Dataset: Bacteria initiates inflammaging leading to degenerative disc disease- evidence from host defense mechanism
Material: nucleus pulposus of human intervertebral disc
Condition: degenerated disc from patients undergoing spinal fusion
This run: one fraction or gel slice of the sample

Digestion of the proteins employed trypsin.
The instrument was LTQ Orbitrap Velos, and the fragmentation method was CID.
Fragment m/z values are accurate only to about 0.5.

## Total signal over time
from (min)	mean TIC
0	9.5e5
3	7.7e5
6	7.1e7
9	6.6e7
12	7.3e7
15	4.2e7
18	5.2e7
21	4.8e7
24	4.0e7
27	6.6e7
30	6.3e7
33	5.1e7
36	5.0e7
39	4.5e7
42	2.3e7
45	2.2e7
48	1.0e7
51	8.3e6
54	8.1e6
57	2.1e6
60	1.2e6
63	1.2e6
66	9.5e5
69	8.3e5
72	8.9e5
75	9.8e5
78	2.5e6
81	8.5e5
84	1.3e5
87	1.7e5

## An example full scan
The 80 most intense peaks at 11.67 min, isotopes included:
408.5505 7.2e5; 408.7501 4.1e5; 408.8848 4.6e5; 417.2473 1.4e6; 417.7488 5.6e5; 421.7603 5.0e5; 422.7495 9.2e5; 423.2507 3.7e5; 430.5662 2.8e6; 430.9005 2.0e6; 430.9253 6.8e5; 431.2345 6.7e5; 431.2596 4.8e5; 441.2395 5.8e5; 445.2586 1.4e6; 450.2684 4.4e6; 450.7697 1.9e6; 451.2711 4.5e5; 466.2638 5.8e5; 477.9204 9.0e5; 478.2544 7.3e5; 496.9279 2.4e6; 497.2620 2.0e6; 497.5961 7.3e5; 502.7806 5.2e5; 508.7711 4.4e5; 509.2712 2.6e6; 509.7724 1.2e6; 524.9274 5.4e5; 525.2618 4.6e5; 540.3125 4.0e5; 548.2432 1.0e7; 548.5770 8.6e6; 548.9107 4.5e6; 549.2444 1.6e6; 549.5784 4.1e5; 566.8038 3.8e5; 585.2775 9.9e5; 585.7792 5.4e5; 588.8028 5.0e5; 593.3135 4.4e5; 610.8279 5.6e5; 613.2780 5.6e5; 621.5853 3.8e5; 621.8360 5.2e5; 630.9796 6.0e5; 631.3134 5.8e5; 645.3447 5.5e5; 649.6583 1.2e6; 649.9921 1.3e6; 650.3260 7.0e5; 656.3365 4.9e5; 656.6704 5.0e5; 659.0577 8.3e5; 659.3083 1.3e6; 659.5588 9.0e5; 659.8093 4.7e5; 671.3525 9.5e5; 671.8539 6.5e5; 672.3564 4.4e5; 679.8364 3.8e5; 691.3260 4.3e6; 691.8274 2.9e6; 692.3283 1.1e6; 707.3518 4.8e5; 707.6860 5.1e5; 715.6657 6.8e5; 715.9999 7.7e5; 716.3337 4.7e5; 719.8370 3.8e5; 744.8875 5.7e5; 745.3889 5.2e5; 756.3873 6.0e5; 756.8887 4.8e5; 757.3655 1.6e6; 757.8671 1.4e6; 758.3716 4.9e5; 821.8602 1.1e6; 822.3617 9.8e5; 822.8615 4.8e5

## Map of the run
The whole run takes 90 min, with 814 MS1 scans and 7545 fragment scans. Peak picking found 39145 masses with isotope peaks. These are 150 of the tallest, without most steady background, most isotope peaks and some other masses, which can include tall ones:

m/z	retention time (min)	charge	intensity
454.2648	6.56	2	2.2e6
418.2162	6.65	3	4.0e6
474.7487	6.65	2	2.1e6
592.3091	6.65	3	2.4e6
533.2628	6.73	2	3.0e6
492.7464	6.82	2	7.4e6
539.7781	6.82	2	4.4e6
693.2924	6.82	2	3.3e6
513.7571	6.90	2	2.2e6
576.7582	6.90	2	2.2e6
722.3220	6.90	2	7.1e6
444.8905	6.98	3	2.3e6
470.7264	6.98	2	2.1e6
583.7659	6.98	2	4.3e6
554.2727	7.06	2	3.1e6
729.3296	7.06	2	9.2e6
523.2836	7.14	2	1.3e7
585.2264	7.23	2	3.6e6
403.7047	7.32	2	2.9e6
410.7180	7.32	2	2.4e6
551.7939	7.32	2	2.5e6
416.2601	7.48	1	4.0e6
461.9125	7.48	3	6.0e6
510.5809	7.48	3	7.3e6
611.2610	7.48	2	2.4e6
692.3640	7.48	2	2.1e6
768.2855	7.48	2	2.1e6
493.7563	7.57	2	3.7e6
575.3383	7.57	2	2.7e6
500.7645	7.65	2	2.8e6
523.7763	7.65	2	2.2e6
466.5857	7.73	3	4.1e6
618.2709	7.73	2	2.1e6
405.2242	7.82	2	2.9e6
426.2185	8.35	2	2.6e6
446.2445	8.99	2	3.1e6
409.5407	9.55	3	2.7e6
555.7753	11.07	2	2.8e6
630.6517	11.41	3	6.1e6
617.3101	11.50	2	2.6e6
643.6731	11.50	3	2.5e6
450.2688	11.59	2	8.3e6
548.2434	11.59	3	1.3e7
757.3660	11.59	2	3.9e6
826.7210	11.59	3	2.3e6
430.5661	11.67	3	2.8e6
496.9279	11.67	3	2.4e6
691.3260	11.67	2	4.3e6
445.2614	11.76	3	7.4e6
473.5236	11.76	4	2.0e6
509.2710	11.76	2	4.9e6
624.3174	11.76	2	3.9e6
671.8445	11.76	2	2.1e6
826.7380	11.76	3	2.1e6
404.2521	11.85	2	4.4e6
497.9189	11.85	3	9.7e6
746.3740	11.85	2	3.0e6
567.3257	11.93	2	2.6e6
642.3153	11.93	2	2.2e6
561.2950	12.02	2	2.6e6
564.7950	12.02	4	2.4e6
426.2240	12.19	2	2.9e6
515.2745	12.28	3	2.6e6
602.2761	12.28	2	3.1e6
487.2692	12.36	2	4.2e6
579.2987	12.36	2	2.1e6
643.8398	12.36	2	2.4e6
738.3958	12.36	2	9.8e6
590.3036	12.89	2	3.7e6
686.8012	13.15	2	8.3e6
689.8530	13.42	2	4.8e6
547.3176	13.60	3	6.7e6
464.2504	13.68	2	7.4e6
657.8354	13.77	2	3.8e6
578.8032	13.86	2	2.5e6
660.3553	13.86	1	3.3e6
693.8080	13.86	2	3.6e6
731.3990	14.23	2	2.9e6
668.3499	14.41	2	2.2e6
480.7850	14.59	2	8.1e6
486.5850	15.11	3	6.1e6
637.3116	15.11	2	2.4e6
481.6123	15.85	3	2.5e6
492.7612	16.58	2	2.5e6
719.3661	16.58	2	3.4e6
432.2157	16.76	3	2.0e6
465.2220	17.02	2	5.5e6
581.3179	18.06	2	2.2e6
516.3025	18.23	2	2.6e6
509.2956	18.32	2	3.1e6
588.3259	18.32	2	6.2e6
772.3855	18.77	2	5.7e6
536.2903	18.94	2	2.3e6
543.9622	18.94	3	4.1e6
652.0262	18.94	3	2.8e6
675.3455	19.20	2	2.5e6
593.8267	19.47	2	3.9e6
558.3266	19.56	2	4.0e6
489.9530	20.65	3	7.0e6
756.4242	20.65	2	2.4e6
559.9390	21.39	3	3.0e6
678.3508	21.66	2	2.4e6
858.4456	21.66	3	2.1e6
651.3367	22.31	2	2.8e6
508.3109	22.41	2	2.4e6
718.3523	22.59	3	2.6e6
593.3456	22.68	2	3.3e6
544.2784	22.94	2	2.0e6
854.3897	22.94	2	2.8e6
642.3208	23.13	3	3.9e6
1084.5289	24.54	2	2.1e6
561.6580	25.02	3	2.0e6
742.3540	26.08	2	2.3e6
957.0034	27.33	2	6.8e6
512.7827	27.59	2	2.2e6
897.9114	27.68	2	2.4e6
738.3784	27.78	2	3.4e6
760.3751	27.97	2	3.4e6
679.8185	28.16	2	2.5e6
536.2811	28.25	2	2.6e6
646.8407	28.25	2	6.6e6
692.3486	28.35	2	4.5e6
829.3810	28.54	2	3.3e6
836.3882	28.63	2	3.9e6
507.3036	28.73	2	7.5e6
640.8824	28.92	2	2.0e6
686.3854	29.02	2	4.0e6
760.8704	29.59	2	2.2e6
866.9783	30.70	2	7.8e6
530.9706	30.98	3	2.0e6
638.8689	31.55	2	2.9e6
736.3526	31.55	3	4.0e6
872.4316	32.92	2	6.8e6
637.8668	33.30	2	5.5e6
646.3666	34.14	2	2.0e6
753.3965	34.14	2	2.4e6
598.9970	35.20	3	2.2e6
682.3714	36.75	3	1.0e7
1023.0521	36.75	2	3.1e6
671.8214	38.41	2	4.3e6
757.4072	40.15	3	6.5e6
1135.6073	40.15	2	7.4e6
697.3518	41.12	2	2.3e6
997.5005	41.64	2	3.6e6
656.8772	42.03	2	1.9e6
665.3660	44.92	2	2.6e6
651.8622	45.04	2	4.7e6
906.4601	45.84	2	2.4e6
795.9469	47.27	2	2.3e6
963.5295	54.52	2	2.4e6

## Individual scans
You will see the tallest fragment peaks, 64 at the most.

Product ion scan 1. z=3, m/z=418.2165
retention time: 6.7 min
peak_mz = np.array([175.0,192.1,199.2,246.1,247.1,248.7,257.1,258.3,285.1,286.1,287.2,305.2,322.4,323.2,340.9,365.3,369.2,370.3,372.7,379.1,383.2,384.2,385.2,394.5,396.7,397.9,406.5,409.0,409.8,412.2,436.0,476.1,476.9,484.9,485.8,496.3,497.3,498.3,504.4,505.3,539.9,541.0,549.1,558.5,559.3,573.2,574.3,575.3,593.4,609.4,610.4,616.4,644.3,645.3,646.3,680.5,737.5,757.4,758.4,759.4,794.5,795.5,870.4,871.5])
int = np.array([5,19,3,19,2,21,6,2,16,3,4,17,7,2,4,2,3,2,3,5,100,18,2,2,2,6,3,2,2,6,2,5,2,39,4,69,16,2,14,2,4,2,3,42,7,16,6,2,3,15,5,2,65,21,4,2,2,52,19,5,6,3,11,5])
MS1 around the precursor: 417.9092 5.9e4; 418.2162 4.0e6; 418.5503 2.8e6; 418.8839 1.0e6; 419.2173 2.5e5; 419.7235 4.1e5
Rank 1: HFC(pam)GGALIHAR (confidence 0.90)
Fragment ions:
175.0 y(1)
246.1 y(2)
383.2 y(3)
192.1 y(3)^2+
496.3 y(4)
248.7 y(4)^2+
609.4 y(5)
305.2 y(5)^2+
680.5 y(6)
340.9 y(6)^2+
737.5 y(7)
369.2 y(7)^2+
794.5 y(8)
397.9 y(8)^2+
484.9 y(9)^2+
558.5 y(10)^2+
285.1 b(2)
573.2 b(5)
287.2 b(5)^2+
644.3 b(6)
757.4 b(7)
870.4 b(8)
504.4 b(9)^2+
539.9 b(10)^2+
257.1 a(2)
384.2 y(3) 13C
497.3 y(4) 13C
574.3 b(5) 13C
610.4 y(5) 13C
645.3 b(6) 13C
758.4 b(7) 13C
795.5 y(8) 13C
871.5 b(8) 13C

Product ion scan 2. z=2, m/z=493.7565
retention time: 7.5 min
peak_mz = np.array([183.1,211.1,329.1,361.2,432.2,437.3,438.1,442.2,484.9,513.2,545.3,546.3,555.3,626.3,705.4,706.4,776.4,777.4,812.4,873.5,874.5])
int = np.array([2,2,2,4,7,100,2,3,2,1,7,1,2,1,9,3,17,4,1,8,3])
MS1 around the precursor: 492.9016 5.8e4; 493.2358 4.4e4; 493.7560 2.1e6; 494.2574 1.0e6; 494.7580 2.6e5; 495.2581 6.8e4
Rank 1: IPAC(cam)IAGER (confidence 0.99)
Fragment ions:
361.2 y(3)
432.2 y(4)
545.3 y(5)
705.4 y(6)
776.4 y(7)
873.5 y(8)
437.3 y(8)^2+
442.2 b(4)
555.3 b(5)
812.4 b(8)
546.3 y(5) 13C
706.4 y(6) 13C
777.4 y(7) 13C
874.5 y(8) 13C

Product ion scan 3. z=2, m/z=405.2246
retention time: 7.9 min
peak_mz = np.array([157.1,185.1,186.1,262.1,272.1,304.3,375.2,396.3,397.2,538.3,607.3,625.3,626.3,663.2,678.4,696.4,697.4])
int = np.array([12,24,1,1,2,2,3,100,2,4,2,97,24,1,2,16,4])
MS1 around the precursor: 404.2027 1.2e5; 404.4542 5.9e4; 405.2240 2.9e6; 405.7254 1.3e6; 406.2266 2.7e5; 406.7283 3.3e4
Rank 1: LASYLDK (confidence 0.99)
Fragment ions:
262.1 y(2)
375.2 y(3)
538.3 y(4)
625.3 y(5)
696.4 y(6)
185.1 b(2)
272.1 b(3)
663.2 b(6)
607.3 y(5)-18
304.3 y(5)-18^2+
157.1 a(2)
396.3 p-18^2+
626.3 y(5) 13C
697.4 y(6) 13C

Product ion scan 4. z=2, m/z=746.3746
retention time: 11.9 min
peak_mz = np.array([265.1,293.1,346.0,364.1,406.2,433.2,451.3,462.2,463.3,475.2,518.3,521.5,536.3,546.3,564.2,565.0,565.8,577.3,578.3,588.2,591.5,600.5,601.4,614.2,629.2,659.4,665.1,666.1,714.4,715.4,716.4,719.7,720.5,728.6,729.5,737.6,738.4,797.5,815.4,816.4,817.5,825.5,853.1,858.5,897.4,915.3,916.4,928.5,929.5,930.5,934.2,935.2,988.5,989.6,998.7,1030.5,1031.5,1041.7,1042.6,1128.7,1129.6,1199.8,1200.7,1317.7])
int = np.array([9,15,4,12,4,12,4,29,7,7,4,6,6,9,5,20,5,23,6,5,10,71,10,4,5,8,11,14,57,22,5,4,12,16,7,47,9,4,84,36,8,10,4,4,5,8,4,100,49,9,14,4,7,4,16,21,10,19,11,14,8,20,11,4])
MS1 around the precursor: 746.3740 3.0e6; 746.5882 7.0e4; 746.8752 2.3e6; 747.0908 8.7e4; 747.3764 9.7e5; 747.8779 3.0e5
Rank 1: YEASILTHDSSIR (confidence 0.99)
Fragment ions:
462.2 y(4)
577.3 y(5)
714.4 y(6)
815.4 y(7)
928.5 y(8)
1041.7 y(9)
521.5 y(9)^2+
1128.7 y(10)
565.0 y(10)^2+
1199.8 y(11)
600.5 y(11)^2+
665.1 y(12)^2+
293.1 b(2)
364.1 b(3)
451.3 b(4)
564.2 b(5)
1030.5 b(9)
1317.7 b(12)
797.5 y(7)-18
591.5 y(11)-18^2+
346.0 b(3)-18
433.2 b(4)-18
546.3 b(5)-18
659.4 b(6)-18
897.4 b(8)-18
265.1 a(2)
536.3 a(5)
737.6 p-18^2+
463.3 y(4) 13C
578.3 y(5) 13C
715.4 y(6) 13C
816.4 y(7) 13C
929.5 y(8) 13C
1031.5 b(9) 13C
1042.6 y(9) 13C
1129.6 y(10) 13C
1200.7 y(11) 13C

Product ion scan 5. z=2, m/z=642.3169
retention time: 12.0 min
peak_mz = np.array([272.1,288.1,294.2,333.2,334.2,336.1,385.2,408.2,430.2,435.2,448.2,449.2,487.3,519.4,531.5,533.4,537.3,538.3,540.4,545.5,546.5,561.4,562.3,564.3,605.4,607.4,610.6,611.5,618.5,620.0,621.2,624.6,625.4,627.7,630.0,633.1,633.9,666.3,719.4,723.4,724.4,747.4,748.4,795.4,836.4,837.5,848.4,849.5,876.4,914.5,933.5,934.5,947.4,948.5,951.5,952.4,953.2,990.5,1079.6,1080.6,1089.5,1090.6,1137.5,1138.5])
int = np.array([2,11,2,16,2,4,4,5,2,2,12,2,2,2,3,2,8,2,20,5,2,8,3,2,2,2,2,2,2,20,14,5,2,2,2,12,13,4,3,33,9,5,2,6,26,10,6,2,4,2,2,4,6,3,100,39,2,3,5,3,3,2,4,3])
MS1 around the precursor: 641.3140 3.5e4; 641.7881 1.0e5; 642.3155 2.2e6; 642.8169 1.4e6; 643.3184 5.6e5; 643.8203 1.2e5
Rank 1: (cam)-FKDLGEENFK (confidence 0.80) / other (confidence 0.20)
Fragment ions:
294.2 y(2)
408.2 y(3)
537.3 y(4)
666.3 y(5)
723.4 y(6)
836.4 y(7)
951.5 y(8)
1079.6 y(9)
540.4 y(9)^2+
333.2 b(2)
448.2 b(3)
561.4 b(4)
618.5 b(5)
747.4 b(6)
876.4 b(7)
990.5 b(8)
1137.5 b(9)
933.5 y(8)-18
934.5 y(8)-17
430.2 b(3)-18
533.4 a(4)
719.4 a(6)
848.4 a(7)
633.1 p-18^2+
449.2 b(3) 13C
538.3 y(4) 13C
562.3 b(4) 13C
724.4 y(6) 13C
748.4 b(6) 13C
837.5 y(7) 13C
952.4 y(8) 13C
1080.6 y(9) 13C
1138.5 b(9) 13C

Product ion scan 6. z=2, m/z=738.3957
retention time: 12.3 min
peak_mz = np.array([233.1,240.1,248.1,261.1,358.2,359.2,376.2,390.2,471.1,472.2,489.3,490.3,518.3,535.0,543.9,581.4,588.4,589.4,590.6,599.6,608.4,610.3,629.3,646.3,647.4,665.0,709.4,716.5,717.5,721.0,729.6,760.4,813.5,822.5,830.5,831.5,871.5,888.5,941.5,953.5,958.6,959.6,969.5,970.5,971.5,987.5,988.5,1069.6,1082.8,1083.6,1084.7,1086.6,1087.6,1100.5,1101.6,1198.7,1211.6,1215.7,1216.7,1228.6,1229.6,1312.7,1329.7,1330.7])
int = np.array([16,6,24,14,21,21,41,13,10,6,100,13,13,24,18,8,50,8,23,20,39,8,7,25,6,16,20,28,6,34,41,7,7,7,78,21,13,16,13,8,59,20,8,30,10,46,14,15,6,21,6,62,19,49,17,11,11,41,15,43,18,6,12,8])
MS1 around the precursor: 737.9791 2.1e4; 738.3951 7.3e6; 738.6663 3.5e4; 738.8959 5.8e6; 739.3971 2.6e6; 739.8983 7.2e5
Rank 1: FLEQQNQVLQTK (confidence 0.99)
Fragment ions:
248.1 y(2)
376.2 y(3)
489.3 y(4)
588.4 y(5)
716.5 y(6)
830.5 y(7)
958.6 y(8)
1086.6 y(9)
543.9 y(9)^2+
1215.7 y(10)
608.4 y(10)^2+
665.0 y(11)^2+
261.1 b(2)
390.2 b(3)
518.3 b(4)
646.3 b(5)
760.4 b(6)
888.5 b(7)
987.5 b(8)
1100.5 b(9)
1228.6 b(10)
1329.7 b(11)
358.2 y(3)-18
813.5 y(7)-17
941.5 y(8)-17
1069.6 y(9)-17
535.0 y(9)-18^2+
1198.7 y(10)-17
629.3 b(5)-17
871.5 b(7)-17
969.5 b(8)-18
970.5 b(8)-17
1082.8 b(9)-18
1083.6 b(9)-17
1211.6 b(10)-17
1312.7 b(11)-17
233.1 a(2)
729.6 p-18^2+
589.4 y(5) 13C
647.4 b(5) 13C
717.5 y(6) 13C
831.5 y(7) 13C
959.6 y(8) 13C
971.5 b(8)-17 13C
988.5 b(8) 13C
1084.7 b(9)-17 13C
1087.6 y(9) 13C
1101.6 b(9) 13C
1216.7 y(10) 13C
1229.6 b(10) 13C
1330.7 b(11) 13C

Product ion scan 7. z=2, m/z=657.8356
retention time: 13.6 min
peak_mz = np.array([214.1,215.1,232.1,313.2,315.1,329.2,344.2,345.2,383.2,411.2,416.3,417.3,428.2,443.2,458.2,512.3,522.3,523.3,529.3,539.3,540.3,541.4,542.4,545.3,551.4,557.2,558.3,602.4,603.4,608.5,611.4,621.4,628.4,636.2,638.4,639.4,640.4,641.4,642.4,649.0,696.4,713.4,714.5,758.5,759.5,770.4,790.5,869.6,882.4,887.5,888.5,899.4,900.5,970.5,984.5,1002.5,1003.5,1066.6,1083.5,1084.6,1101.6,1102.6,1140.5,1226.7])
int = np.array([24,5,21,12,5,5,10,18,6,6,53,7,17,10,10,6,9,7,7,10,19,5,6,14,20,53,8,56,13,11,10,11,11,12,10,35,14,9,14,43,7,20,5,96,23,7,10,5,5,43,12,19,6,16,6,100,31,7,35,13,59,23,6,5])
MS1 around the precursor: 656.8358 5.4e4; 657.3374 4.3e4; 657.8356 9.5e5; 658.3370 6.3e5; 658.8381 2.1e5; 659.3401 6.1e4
Rank 1: VNVDEVGGEALGR (confidence 0.99)
Fragment ions:
232.1 y(2)
345.2 y(3)
416.3 y(4)
545.3 y(5)
602.4 y(6)
758.5 y(8)
887.5 y(9)
1002.5 y(10)
1101.6 y(11)
551.4 y(11)^2+
608.5 y(12)^2+
214.1 b(2)
313.2 b(3)
428.2 b(4)
557.2 b(5)
713.4 b(7)
770.4 b(8)
899.4 b(9)
970.5 b(10)
1083.5 b(11)
1140.5 b(12)
642.4 y(7)-17
869.6 y(9)-18
984.5 y(10)-18
411.2 b(4)-17
539.3 b(5)-18
540.3 b(5)-17
638.4 b(6)-18
696.4 b(7)-17
882.4 b(9)-17
1066.6 b(11)-17
529.3 a(5)
628.4 a(6)
649.0 p-18^2+
417.3 y(4) 13C
541.4 b(5)-17 13C
558.3 b(5) 13C
603.4 y(6) 13C
714.5 b(7) 13C
759.5 y(8) 13C
888.5 y(9) 13C
900.5 b(9) 13C
1003.5 y(10) 13C
1102.6 y(11) 13C

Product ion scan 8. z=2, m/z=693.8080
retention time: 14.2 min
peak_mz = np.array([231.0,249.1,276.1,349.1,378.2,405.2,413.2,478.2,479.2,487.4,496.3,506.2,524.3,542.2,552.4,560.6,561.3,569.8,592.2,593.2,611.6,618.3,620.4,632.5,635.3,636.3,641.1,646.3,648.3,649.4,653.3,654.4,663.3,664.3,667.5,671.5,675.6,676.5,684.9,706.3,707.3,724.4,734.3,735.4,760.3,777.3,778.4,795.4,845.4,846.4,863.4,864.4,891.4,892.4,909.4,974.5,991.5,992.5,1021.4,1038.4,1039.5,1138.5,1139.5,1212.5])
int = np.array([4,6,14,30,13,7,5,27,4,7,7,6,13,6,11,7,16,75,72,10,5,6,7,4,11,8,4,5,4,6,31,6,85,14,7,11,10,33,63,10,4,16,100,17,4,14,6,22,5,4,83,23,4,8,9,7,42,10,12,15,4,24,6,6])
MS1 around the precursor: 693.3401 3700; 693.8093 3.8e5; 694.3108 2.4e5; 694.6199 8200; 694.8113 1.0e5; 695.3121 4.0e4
Rank 1: FTFQEAANEC(pam)R (confidence 0.90)
Fragment ions:
349.1 y(2)
478.2 y(3)
592.2 y(4)
663.3 y(5)
734.3 y(6)
863.4 y(7)
991.5 y(8)
1138.5 y(9)
569.8 y(9)^2+
620.4 y(10)^2+
249.1 b(2)
524.3 b(4)
653.3 b(5)
724.4 b(6)
795.4 b(7)
909.4 b(8)
1038.4 b(9)
1212.5 b(10)
646.3 y(5)-17
845.4 y(7)-18
974.5 y(8)-17
231.0 b(2)-18
378.2 b(3)-18
506.2 b(4)-18
635.3 b(5)-18
706.3 b(6)-18
777.3 b(7)-18
891.4 b(8)-18
892.4 b(8)-17
1021.4 b(9)-17
684.9 p-18^2+
479.2 y(3) 13C
593.2 y(4) 13C
654.4 b(5) 13C
664.3 y(5) 13C
735.4 y(6) 13C
864.4 y(7) 13C
992.5 y(8) 13C
1039.5 b(9) 13C
1139.5 y(9) 13C

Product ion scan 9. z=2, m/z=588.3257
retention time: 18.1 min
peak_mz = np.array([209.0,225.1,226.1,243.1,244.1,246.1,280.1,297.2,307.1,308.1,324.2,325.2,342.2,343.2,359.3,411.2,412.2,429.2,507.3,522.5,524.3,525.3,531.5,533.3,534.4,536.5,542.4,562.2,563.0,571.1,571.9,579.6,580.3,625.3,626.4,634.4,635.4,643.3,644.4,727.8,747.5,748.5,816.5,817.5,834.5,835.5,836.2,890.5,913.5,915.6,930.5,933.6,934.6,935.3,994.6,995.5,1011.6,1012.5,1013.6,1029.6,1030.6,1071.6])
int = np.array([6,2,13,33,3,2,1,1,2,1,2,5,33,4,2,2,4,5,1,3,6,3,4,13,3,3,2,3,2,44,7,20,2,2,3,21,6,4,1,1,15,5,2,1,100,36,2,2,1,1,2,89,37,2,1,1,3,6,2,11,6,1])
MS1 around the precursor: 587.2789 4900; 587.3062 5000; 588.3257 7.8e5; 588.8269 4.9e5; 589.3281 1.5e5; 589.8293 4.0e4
Rank 1: NQVSLTC(pam)LVK (confidence 0.90)
Fragment ions:
359.3 y(3)
533.3 y(4)
634.4 y(5)
747.5 y(6)
834.5 y(7)
933.6 y(8)
531.5 y(9)^2+
243.1 b(2)
342.2 b(3)
429.2 b(4)
542.4 b(5)
643.3 b(6)
930.5 b(8)
1029.6 b(9)
226.1 b(2)-17
324.2 b(3)-18
325.2 b(3)-17
412.2 b(4)-17
524.3 b(5)-18
626.4 b(6)-17
1011.6 b(9)-18
1012.5 b(9)-17
579.6 p-18^2+
534.4 y(4) 13C
635.4 y(5) 13C
644.4 b(6) 13C
748.5 y(6) 13C
835.5 y(7) 13C
934.6 y(8) 13C
1013.6 b(9)-17 13C
1030.6 b(9) 13C

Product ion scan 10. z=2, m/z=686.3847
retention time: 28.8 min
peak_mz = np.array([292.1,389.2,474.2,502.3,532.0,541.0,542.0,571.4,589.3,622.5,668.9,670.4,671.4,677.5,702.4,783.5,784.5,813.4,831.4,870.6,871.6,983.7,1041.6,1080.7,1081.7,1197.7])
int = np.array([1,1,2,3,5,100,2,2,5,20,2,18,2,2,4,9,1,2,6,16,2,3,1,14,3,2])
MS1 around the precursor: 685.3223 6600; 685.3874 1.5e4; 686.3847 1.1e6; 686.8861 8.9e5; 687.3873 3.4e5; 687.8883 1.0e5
Rank 1: GAYPLSIEPIGVR (confidence 0.99)
Fragment ions:
670.4 y(6)
783.5 y(7)
870.6 y(8)
983.7 y(9)
1080.7 y(10)
541.0 y(10)^2+
622.5 y(11)^2+
389.2 b(4)
502.3 b(5)
589.3 b(6)
702.4 b(7)
831.4 b(8)
1041.6 b(10)
1197.7 b(12)
532.0 y(10)-18^2+
571.4 b(6)-18
813.4 b(8)-18
474.2 a(5)
671.4 y(6) 13C
784.5 y(7) 13C
871.6 y(8) 13C
1081.7 y(10) 13C

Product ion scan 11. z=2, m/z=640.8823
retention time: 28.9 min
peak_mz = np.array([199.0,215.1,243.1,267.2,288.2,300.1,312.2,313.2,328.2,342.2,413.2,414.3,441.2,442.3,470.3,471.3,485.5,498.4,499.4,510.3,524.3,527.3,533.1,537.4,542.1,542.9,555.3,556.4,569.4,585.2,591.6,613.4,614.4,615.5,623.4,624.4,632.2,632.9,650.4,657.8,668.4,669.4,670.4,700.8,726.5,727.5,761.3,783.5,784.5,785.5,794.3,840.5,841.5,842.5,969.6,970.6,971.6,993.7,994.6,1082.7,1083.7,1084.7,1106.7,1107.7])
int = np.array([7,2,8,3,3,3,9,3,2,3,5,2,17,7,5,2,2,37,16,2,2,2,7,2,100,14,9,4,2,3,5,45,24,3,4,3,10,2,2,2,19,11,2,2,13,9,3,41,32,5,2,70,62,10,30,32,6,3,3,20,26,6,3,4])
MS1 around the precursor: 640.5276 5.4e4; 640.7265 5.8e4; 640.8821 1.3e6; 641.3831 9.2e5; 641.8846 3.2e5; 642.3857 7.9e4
Rank 1: VVLEGGIDPILR (confidence 0.99)
Fragment ions:
288.2 y(2)
613.4 y(5)
726.5 y(6)
783.5 y(7)
840.5 y(8)
969.6 y(9)
1082.7 y(10)
542.1 y(10)^2+
591.6 y(11)^2+
199.0 b(2)
312.2 b(3)
441.2 b(4)
555.3 b(6)
668.4 b(7)
993.7 b(10)
1106.7 b(11)
537.4 b(6)-18
650.4 b(7)-18
470.3 a(5)
498.4 y(4) or b(5)
632.2 p-18^2+
442.3 b(4) 13C
556.4 b(6) 13C
614.4 y(5) 13C

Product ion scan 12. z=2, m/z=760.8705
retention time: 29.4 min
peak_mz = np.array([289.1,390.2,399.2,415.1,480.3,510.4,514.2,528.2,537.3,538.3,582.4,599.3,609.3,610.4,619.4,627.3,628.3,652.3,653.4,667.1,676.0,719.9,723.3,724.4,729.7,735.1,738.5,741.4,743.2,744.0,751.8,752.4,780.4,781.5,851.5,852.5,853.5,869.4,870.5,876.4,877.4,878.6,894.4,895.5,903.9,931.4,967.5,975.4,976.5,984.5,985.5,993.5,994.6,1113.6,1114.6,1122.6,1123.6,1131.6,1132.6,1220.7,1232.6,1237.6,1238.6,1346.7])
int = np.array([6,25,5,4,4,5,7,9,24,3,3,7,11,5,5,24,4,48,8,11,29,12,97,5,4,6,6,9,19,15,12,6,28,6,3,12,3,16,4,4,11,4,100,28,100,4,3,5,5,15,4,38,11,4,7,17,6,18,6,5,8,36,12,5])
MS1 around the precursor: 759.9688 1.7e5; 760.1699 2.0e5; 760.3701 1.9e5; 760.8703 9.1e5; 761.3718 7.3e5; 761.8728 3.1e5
Rank 1: GLIDEVNQDFTNR (confidence 0.99)
Fragment ions:
289.1 y(2)
390.2 y(3)
537.3 y(4)
652.3 y(5)
780.4 y(6)
894.4 y(7)
993.5 y(8)
1122.6 y(9)
1237.6 y(10)
619.4 y(10)^2+
676.0 y(11)^2+
399.2 b(4)
528.2 b(5)
627.3 b(6)
741.4 b(7)
869.4 b(8)
984.5 b(9)
1131.6 b(10)
1232.6 b(11)
1346.7 b(12)
876.4 y(7)-18
877.4 y(7)-17
975.4 y(8)-18
510.4 b(5)-18
609.3 b(6)-18
851.5 b(8)-18
852.5 b(8)-17
967.5 b(9)-17
1113.6 b(10)-18
1114.6 b(10)-17
599.3 a(6)
723.3 b(7)-18 or y(12)-18^2+
751.8 p-18^2+
538.3 y(4) 13C
610.4 b(6)-18 13C
628.3 b(6) 13C
653.4 y(5) 13C
781.5 y(6) 13C
853.5 b(8)-17 13C
870.5 b(8) 13C
878.6 y(7)-17 13C
895.5 y(7) 13C
985.5 b(9) 13C
994.6 y(8) 13C
1123.6 y(9) 13C
1132.6 b(10) 13C
1238.6 y(10) 13C

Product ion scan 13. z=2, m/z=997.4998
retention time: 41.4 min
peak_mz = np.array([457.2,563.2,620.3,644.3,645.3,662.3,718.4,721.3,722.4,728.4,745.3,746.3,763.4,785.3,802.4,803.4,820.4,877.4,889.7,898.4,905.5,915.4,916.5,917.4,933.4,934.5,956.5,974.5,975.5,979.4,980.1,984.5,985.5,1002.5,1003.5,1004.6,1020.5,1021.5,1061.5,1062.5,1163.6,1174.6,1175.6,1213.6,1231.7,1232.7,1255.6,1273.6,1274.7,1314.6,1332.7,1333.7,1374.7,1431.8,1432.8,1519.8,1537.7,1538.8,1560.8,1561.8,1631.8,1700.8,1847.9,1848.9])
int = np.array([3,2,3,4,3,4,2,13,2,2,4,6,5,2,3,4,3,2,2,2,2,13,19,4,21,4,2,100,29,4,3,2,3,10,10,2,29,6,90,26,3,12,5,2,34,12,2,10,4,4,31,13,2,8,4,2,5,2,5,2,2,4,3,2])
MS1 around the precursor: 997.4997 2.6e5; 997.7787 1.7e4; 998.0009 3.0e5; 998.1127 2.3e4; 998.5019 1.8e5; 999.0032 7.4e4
Rank 1: NTFAEVTGLSPGVTYYFK (confidence 0.99)
Fragment ions:
457.2 y(3)
620.3 y(4)
721.3 y(5)
877.4 y(7)
974.5 y(8)
1061.5 y(9)
1231.7 y(11)
1332.7 y(12)
1431.8 y(13)
1560.8 y(14)
1631.8 y(15)
563.2 b(5)
662.3 b(6)
763.4 b(7)
933.4 b(9)
1020.5 b(10)
1273.6 b(13)
1374.7 b(14)
1537.7 b(15)
1700.8 b(16)
1847.9 b(17)
956.5 y(8)-18
1213.6 y(11)-18
1314.6 y(12)-18
644.3 b(6)-18
745.3 b(7)-18
746.3 b(7)-17
915.4 b(9)-18
916.5 b(9)-17
1002.5 b(10)-18
1255.6 b(13)-18
1519.8 b(15)-18
905.5 a(9)
1174.6 y(10) or b(12)
722.4 y(5) 13C
917.4 b(9)-17 13C
934.5 b(9) 13C
975.5 y(8) 13C
1021.5 b(10) 13C
1062.5 y(9) 13C
1232.7 y(11) 13C
1274.7 b(13) 13C
1333.7 y(12) 13C
1432.8 y(13) 13C
1538.8 b(15) 13C
1561.8 y(14) 13C
1848.9 b(17) 13C

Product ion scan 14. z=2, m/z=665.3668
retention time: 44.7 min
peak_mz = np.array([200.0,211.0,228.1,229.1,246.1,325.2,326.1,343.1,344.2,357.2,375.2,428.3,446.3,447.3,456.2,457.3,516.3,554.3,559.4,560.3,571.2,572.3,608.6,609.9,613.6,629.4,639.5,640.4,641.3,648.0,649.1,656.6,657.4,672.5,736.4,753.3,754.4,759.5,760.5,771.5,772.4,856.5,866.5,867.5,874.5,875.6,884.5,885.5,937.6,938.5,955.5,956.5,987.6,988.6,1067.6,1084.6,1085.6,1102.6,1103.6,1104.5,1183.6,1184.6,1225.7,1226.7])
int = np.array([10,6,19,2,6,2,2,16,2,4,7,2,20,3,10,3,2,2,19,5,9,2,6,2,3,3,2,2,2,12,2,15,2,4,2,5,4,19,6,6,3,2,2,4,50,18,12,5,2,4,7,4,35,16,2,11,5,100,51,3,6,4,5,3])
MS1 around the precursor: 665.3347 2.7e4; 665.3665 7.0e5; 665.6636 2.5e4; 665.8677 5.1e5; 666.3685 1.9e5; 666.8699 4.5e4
Rank 1: NLDLDSIIAEVK (confidence 0.99)
Fragment ions:
246.1 y(2)
375.2 y(3)
446.3 y(4)
559.4 y(5)
672.5 y(6)
759.5 y(7)
874.5 y(8)
987.6 y(9)
1102.6 y(10)
608.6 y(11)^2+
228.1 b(2)
343.1 b(3)
456.2 b(4)
571.2 b(5)
771.5 b(7)
884.5 b(8)
955.5 b(9)
1084.6 b(10)
1183.6 b(11)
357.2 y(3)-18
211.0 b(2)-17
325.2 b(3)-18
554.3 b(5)-17
641.3 b(6)-17
753.3 b(7)-18
866.5 b(8)-18
867.5 b(8)-17
937.6 b(9)-18
938.5 b(9)-17
1067.6 b(10)-17
200.0 a(2)
656.6 p-18^2+
447.3 y(4) 13C
457.3 b(4) 13C
560.3 y(5) 13C
572.3 b(5) 13C
760.5 y(7) 13C
772.4 b(7) 13C
875.6 y(8) 13C
885.5 b(8) 13C
956.5 b(9) 13C
988.6 y(9) 13C
1103.6 y(10) 13C
1184.6 b(11) 13C

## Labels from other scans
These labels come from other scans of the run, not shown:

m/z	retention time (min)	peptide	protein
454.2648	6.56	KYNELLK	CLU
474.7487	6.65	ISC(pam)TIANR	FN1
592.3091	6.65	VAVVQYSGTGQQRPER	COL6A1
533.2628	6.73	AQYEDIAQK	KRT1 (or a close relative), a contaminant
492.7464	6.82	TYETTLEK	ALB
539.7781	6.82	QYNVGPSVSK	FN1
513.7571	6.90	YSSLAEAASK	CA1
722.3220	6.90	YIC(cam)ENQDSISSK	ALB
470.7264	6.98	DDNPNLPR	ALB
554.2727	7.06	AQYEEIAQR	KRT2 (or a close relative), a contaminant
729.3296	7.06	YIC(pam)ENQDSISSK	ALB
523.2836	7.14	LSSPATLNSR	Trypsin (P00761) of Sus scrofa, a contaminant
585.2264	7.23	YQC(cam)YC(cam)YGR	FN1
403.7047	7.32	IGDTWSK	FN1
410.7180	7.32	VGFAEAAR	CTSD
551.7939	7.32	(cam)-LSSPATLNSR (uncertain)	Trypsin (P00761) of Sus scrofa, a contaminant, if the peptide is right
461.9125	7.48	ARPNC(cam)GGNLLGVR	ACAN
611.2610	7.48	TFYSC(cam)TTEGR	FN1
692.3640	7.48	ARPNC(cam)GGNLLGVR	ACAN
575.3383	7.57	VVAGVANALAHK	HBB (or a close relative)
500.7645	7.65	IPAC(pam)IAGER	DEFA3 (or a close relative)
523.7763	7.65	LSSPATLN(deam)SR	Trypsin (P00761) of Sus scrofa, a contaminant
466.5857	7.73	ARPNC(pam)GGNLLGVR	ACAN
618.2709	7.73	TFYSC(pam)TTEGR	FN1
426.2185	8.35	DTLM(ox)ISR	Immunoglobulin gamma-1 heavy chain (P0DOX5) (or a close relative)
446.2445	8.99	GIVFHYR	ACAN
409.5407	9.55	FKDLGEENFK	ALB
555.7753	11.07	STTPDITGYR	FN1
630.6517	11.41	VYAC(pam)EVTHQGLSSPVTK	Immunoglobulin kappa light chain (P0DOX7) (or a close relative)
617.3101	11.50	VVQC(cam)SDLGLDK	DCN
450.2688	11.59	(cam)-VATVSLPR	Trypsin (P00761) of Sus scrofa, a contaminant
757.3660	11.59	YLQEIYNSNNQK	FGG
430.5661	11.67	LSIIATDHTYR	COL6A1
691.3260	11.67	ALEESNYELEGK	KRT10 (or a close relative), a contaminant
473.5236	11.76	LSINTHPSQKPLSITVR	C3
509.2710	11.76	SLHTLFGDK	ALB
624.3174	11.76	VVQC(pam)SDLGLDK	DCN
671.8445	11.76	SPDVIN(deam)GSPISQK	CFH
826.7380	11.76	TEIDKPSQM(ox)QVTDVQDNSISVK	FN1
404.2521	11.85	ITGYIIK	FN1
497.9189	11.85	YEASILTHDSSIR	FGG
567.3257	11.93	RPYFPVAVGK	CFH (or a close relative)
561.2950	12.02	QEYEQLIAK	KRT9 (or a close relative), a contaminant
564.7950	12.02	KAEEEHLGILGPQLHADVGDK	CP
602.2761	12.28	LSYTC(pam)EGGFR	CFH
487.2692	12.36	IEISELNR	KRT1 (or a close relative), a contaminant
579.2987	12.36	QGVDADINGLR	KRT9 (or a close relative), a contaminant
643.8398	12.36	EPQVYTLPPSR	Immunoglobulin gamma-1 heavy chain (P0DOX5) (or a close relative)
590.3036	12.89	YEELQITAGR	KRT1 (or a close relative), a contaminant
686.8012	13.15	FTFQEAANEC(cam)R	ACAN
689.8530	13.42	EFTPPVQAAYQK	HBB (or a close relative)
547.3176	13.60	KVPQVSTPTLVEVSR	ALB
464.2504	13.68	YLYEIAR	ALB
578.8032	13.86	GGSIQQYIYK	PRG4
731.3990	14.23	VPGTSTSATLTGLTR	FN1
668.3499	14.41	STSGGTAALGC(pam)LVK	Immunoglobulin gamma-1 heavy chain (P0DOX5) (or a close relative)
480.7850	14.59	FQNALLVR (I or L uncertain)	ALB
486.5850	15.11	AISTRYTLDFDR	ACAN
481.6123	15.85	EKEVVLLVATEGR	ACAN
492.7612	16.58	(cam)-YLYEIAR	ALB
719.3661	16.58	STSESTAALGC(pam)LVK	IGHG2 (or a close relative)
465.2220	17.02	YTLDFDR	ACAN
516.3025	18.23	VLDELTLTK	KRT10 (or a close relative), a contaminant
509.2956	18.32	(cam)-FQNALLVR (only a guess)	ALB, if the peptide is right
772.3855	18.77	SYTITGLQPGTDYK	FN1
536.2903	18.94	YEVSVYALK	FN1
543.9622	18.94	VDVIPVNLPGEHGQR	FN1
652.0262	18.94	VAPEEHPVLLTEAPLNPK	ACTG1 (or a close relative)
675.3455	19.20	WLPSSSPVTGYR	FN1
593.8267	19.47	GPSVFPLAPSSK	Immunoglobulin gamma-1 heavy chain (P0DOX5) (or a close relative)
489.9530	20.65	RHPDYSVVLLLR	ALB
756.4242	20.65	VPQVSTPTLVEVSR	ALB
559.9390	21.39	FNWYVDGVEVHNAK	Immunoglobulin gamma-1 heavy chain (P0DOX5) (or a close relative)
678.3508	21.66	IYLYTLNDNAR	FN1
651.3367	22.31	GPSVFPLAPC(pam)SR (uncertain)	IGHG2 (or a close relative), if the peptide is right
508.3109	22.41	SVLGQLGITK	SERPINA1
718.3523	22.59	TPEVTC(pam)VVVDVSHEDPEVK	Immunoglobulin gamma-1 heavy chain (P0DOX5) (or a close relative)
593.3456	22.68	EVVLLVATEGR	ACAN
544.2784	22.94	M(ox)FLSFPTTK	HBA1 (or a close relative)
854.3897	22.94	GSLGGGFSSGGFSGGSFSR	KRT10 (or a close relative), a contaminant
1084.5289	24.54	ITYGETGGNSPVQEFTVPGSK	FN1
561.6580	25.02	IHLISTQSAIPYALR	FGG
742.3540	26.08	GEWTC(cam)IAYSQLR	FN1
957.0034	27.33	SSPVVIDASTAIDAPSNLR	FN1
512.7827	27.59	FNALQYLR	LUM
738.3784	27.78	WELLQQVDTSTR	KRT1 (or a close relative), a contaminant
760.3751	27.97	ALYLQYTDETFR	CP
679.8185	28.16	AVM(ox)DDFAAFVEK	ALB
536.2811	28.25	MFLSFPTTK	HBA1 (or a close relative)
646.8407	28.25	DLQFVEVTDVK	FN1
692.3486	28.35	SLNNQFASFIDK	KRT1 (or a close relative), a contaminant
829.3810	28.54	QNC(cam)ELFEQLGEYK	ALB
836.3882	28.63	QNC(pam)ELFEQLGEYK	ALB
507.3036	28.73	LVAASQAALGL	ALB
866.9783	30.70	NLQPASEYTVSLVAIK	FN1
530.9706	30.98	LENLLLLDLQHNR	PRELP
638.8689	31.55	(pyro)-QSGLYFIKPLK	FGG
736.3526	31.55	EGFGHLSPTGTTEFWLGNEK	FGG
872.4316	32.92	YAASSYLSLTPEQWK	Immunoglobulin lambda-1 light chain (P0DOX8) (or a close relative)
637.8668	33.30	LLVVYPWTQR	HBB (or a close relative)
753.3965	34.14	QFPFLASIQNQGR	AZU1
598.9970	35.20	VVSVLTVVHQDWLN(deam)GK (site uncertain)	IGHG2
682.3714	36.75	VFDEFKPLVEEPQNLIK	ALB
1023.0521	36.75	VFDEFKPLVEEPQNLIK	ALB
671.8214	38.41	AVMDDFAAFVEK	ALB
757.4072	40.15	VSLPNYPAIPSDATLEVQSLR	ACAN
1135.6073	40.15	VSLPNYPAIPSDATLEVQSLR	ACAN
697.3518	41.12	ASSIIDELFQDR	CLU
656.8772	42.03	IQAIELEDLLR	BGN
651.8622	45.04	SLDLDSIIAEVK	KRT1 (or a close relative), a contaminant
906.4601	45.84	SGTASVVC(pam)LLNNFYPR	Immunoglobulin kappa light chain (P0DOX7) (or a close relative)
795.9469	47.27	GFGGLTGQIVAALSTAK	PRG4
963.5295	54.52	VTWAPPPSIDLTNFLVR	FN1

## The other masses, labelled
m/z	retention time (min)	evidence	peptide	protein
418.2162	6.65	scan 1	HFC(pam)GGALIHAR	AZU1
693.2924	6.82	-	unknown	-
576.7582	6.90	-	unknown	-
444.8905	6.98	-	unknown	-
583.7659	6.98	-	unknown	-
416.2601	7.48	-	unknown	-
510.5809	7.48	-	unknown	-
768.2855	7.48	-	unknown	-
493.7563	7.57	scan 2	IPAC(cam)IAGER	DEFA3 (or a close relative)
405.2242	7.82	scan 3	LASYLDK	KRT10 (or a close relative), a contaminant
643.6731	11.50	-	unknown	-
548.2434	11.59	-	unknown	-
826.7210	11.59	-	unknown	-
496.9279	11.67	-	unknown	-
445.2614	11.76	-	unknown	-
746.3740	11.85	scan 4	YEASILTHDSSIR	FGG
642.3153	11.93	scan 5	(cam)-FKDLGEENFK (uncertain)	ALB, if the peptide is right
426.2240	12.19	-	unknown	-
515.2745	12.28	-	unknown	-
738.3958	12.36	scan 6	FLEQQNQVLQTK	KRT1 (or a close relative), a contaminant
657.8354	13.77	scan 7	VNVDEVGGEALGR	HBB (or a close relative)
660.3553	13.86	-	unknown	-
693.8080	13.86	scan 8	FTFQEAANEC(pam)R	ACAN
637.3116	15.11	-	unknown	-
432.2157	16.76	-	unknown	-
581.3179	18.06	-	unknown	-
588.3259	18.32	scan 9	NQVSLTC(pam)LVK	Immunoglobulin gamma-1 heavy chain (P0DOX5) (or a close relative)
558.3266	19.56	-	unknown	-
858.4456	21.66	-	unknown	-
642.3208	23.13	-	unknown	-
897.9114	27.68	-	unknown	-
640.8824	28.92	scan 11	VVLEGGIDPILR	MPO
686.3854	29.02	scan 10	GAYPLSIEPIGVR	CP
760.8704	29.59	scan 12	GLIDEVNQDFTNR	FGA
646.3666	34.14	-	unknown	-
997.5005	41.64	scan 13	NTFAEVTGLSPGVTYYFK	FN1
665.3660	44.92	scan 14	NLDLDSIIAEVK	KRT2 (or a close relative), a contaminant

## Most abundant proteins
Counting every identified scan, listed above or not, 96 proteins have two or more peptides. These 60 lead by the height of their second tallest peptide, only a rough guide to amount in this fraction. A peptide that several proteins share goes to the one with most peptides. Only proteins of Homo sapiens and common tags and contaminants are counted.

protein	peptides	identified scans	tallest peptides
Albumin (ALB, P02768)	39	369	1.0e7 9.2e6 8.8e6
Trypsin (P00761, Sus scrofa), a common contaminant	5	23	1.3e7 8.9e6 1.7e6
Aggrecan core protein (ACAN, P16112)	18	165	8.3e6 7.4e6 6.1e6
Fibronectin (FN1, P02751)	57	402	7.8e6 6.8e6 6.6e6
Hemoglobin subunit beta (HBB, P68871)	12	60	1.0e7 5.5e6 4.8e6
Immunoglobulin gamma-1 heavy chain (P0DOX5) (or a close relative)	15	102	6.2e6 4.7e6 3.9e6
Keratin, type II cytoskeletal 1 (KRT1, P04264), a common contaminant	24	100	9.8e6 4.7e6 4.5e6
Fibrinogen gamma chain (FGG, P02679)	13	90	9.7e6 4.0e6 3.9e6
Decorin (DCN, P07585)	8	42	4.0e6 3.9e6 1.6e6
Ceruloplasmin (CP, P00450)	19	104	4.0e6 3.4e6 2.4e6
Keratin, type I cytoskeletal 10 (KRT10, P13645), a common contaminant	22	70	4.3e6 2.9e6 2.8e6
Actin, cytoplasmic 2 (ACTG1, P63261) (or a close relative)	12	56	3.0e6 2.8e6 2.1e6
Immunoglobulin heavy constant gamma 2 (IGHG2, P01859)	5	54	3.4e6 2.8e6 2.2e6
Keratin, type II cytoskeletal 2 epidermal (KRT2, P35908), a common contaminant	16	44	3.1e6 2.7e6 2.6e6
Complement factor H (CFH, P08603)	31	86	3.1e6 2.6e6 2.1e6
Keratin, type I cytoskeletal 9 (KRT9, P35527), a common contaminant	12	35	3.1e6 2.6e6 2.1e6
Immunoglobulin kappa light chain (P0DOX7)	6	105	6.1e6 2.4e6 2.4e6
Collagen alpha-1(VI) chain (COL6A1, P12109)	12	51	2.8e6 2.4e6 1.3e6
Azurocidin (AZU1, P20160)	5	29	4.0e6 2.4e6 1.9e6
Proteoglycan 4 (PRG4, Q92954)	13	90	2.5e6 2.3e6 9.9e5
Clusterin (CLU, P10909)	7	32	2.3e6 2.2e6 1.8e6
Hemoglobin subunit alpha (HBA1, P69905)	6	52	2.6e6 2.0e6 1.6e6
Carbonic anhydrase 1 (CA1, P00915)	9	24	2.2e6 1.9e6 1.2e6
Complement C3 (C3, P01024)	39	100	2.0e6 1.8e6 1.6e6
Annexin A1 (ANXA1, P04083)	13	58	1.8e6 1.8e6 1.4e6
Neutrophil defensin 3 (DEFA3, P59666) (or a close relative)	2	10	3.7e6 1.8e6
Alpha-2-macroglobulin (A2M, P01023)	33	118	1.9e6 1.7e6 1.7e6
Chondroadherin (CHAD, O15335)	8	33	1.9e6 1.7e6 1.2e6
Alpha-1-antitrypsin (SERPINA1, P01009)	9	33	2.4e6 1.6e6 1.1e6
Collagen alpha-3(VI) chain (COL6A3, P12111)	20	45	1.7e6 1.4e6 1.2e6
Fibrinogen beta chain (FGB, P02675)	12	35	1.5e6 1.4e6 1.1e6
Haptoglobin (HP, P00738)	5	10	1.8e6 1.3e6 1.3e6
Band 3 anion transport protein (SLC4A1, P02730)	12	42	1.8e6 1.2e6 8.5e5
Immunoglobulin lambda-1 light chain (P0DOX8) (or a close relative)	4	24	6.8e6 1.2e6 4.6e5
Annexin A5 (ANXA5, P08758)	11	50	2.1e6 1.1e6 9.6e5
Biglycan (BGN, P21810)	7	30	1.9e6 1.1e6 7.3e5
Myeloperoxidase (MPO, P05164)	12	32	2.0e6 9.7e5 5.5e5
Fibrinogen alpha chain (FGA, P02671)	7	19	2.2e6 9.6e5 5.8e5
Lactotransferrin (LTF, P02788)	25	67	9.7e5 9.1e5 8.1e5
Prolargin (PRELP, P51888)	7	21	2.0e6 9.1e5 6.8e5
Immunoglobulin heavy constant alpha 1 (IGHA1, P01876)	5	18	1.3e6 8.8e5 8.1e5
Collagen alpha-2(VI) chain (COL6A2, P12110)	9	21	9.7e5 8.0e5 7.9e5
Cartilage intermediate layer protein 1 (CILP, O75339)	11	24	8.1e5 7.8e5 7.0e5
Cathepsin D (CTSD, P07339)	7	18	2.4e6 7.8e5 4.7e5
Serotransferrin (TF, P02787)	12	32	7.1e5 6.1e5 6.1e5
Apolipoprotein A-I (APOA1, P02647)	5	16	6.6e5 5.8e5 4.7e5
Annexin A3 (ANXA3, P12429)	5	14	6.5e5 5.7e5 2.6e5
Keratin, type I cytoskeletal 16 (KRT16, P08779), a common contaminant	4	10	6.5e5 5.6e5 3.8e5
Myosin-9 (MYH9, P35579)	20	42	6.3e5 5.5e5 5.3e5
Alpha-1-antichymotrypsin (SERPINA3, P01011)	4	12	6.9e5 4.9e5 4600
Keratin, type I cytoskeletal 14 (KRT14, P02533), a common contaminant	5	11	1.0e6 4.8e5 4.5e5
Versican core protein (VCAN, P13611)	4	6	7.8e5 4.5e5 3.7e5
Lumican (LUM, P51884)	7	29	2.2e6 4.3e5 3.2e5
Cathepsin G (CTSG, P08311)	2	3	7.5e5 4.3e5
Myeloblastin (PRTN3, P24158)	3	7	6.4e5 4.2e5 2.0e5
Integrin alpha-M (ITGAM, P11215)	9	17	5.7e5 3.8e5 3.1e5
Serine protease HTRA1 (HTRA1, Q92743)	2	4	6.5e5 3.7e5
Stomatin (STOM, P27105)	6	27	3.9e5 3.4e5 2.6e5
Spectrin beta chain, erythrocytic (SPTB, P11277)	9	22	4.1e5 3.4e5 2.7e5
Keratin, type II cytoskeletal 6A (KRT6A, P02538), a common contaminant	3	6	1.0e6 3.3e5 1.7e5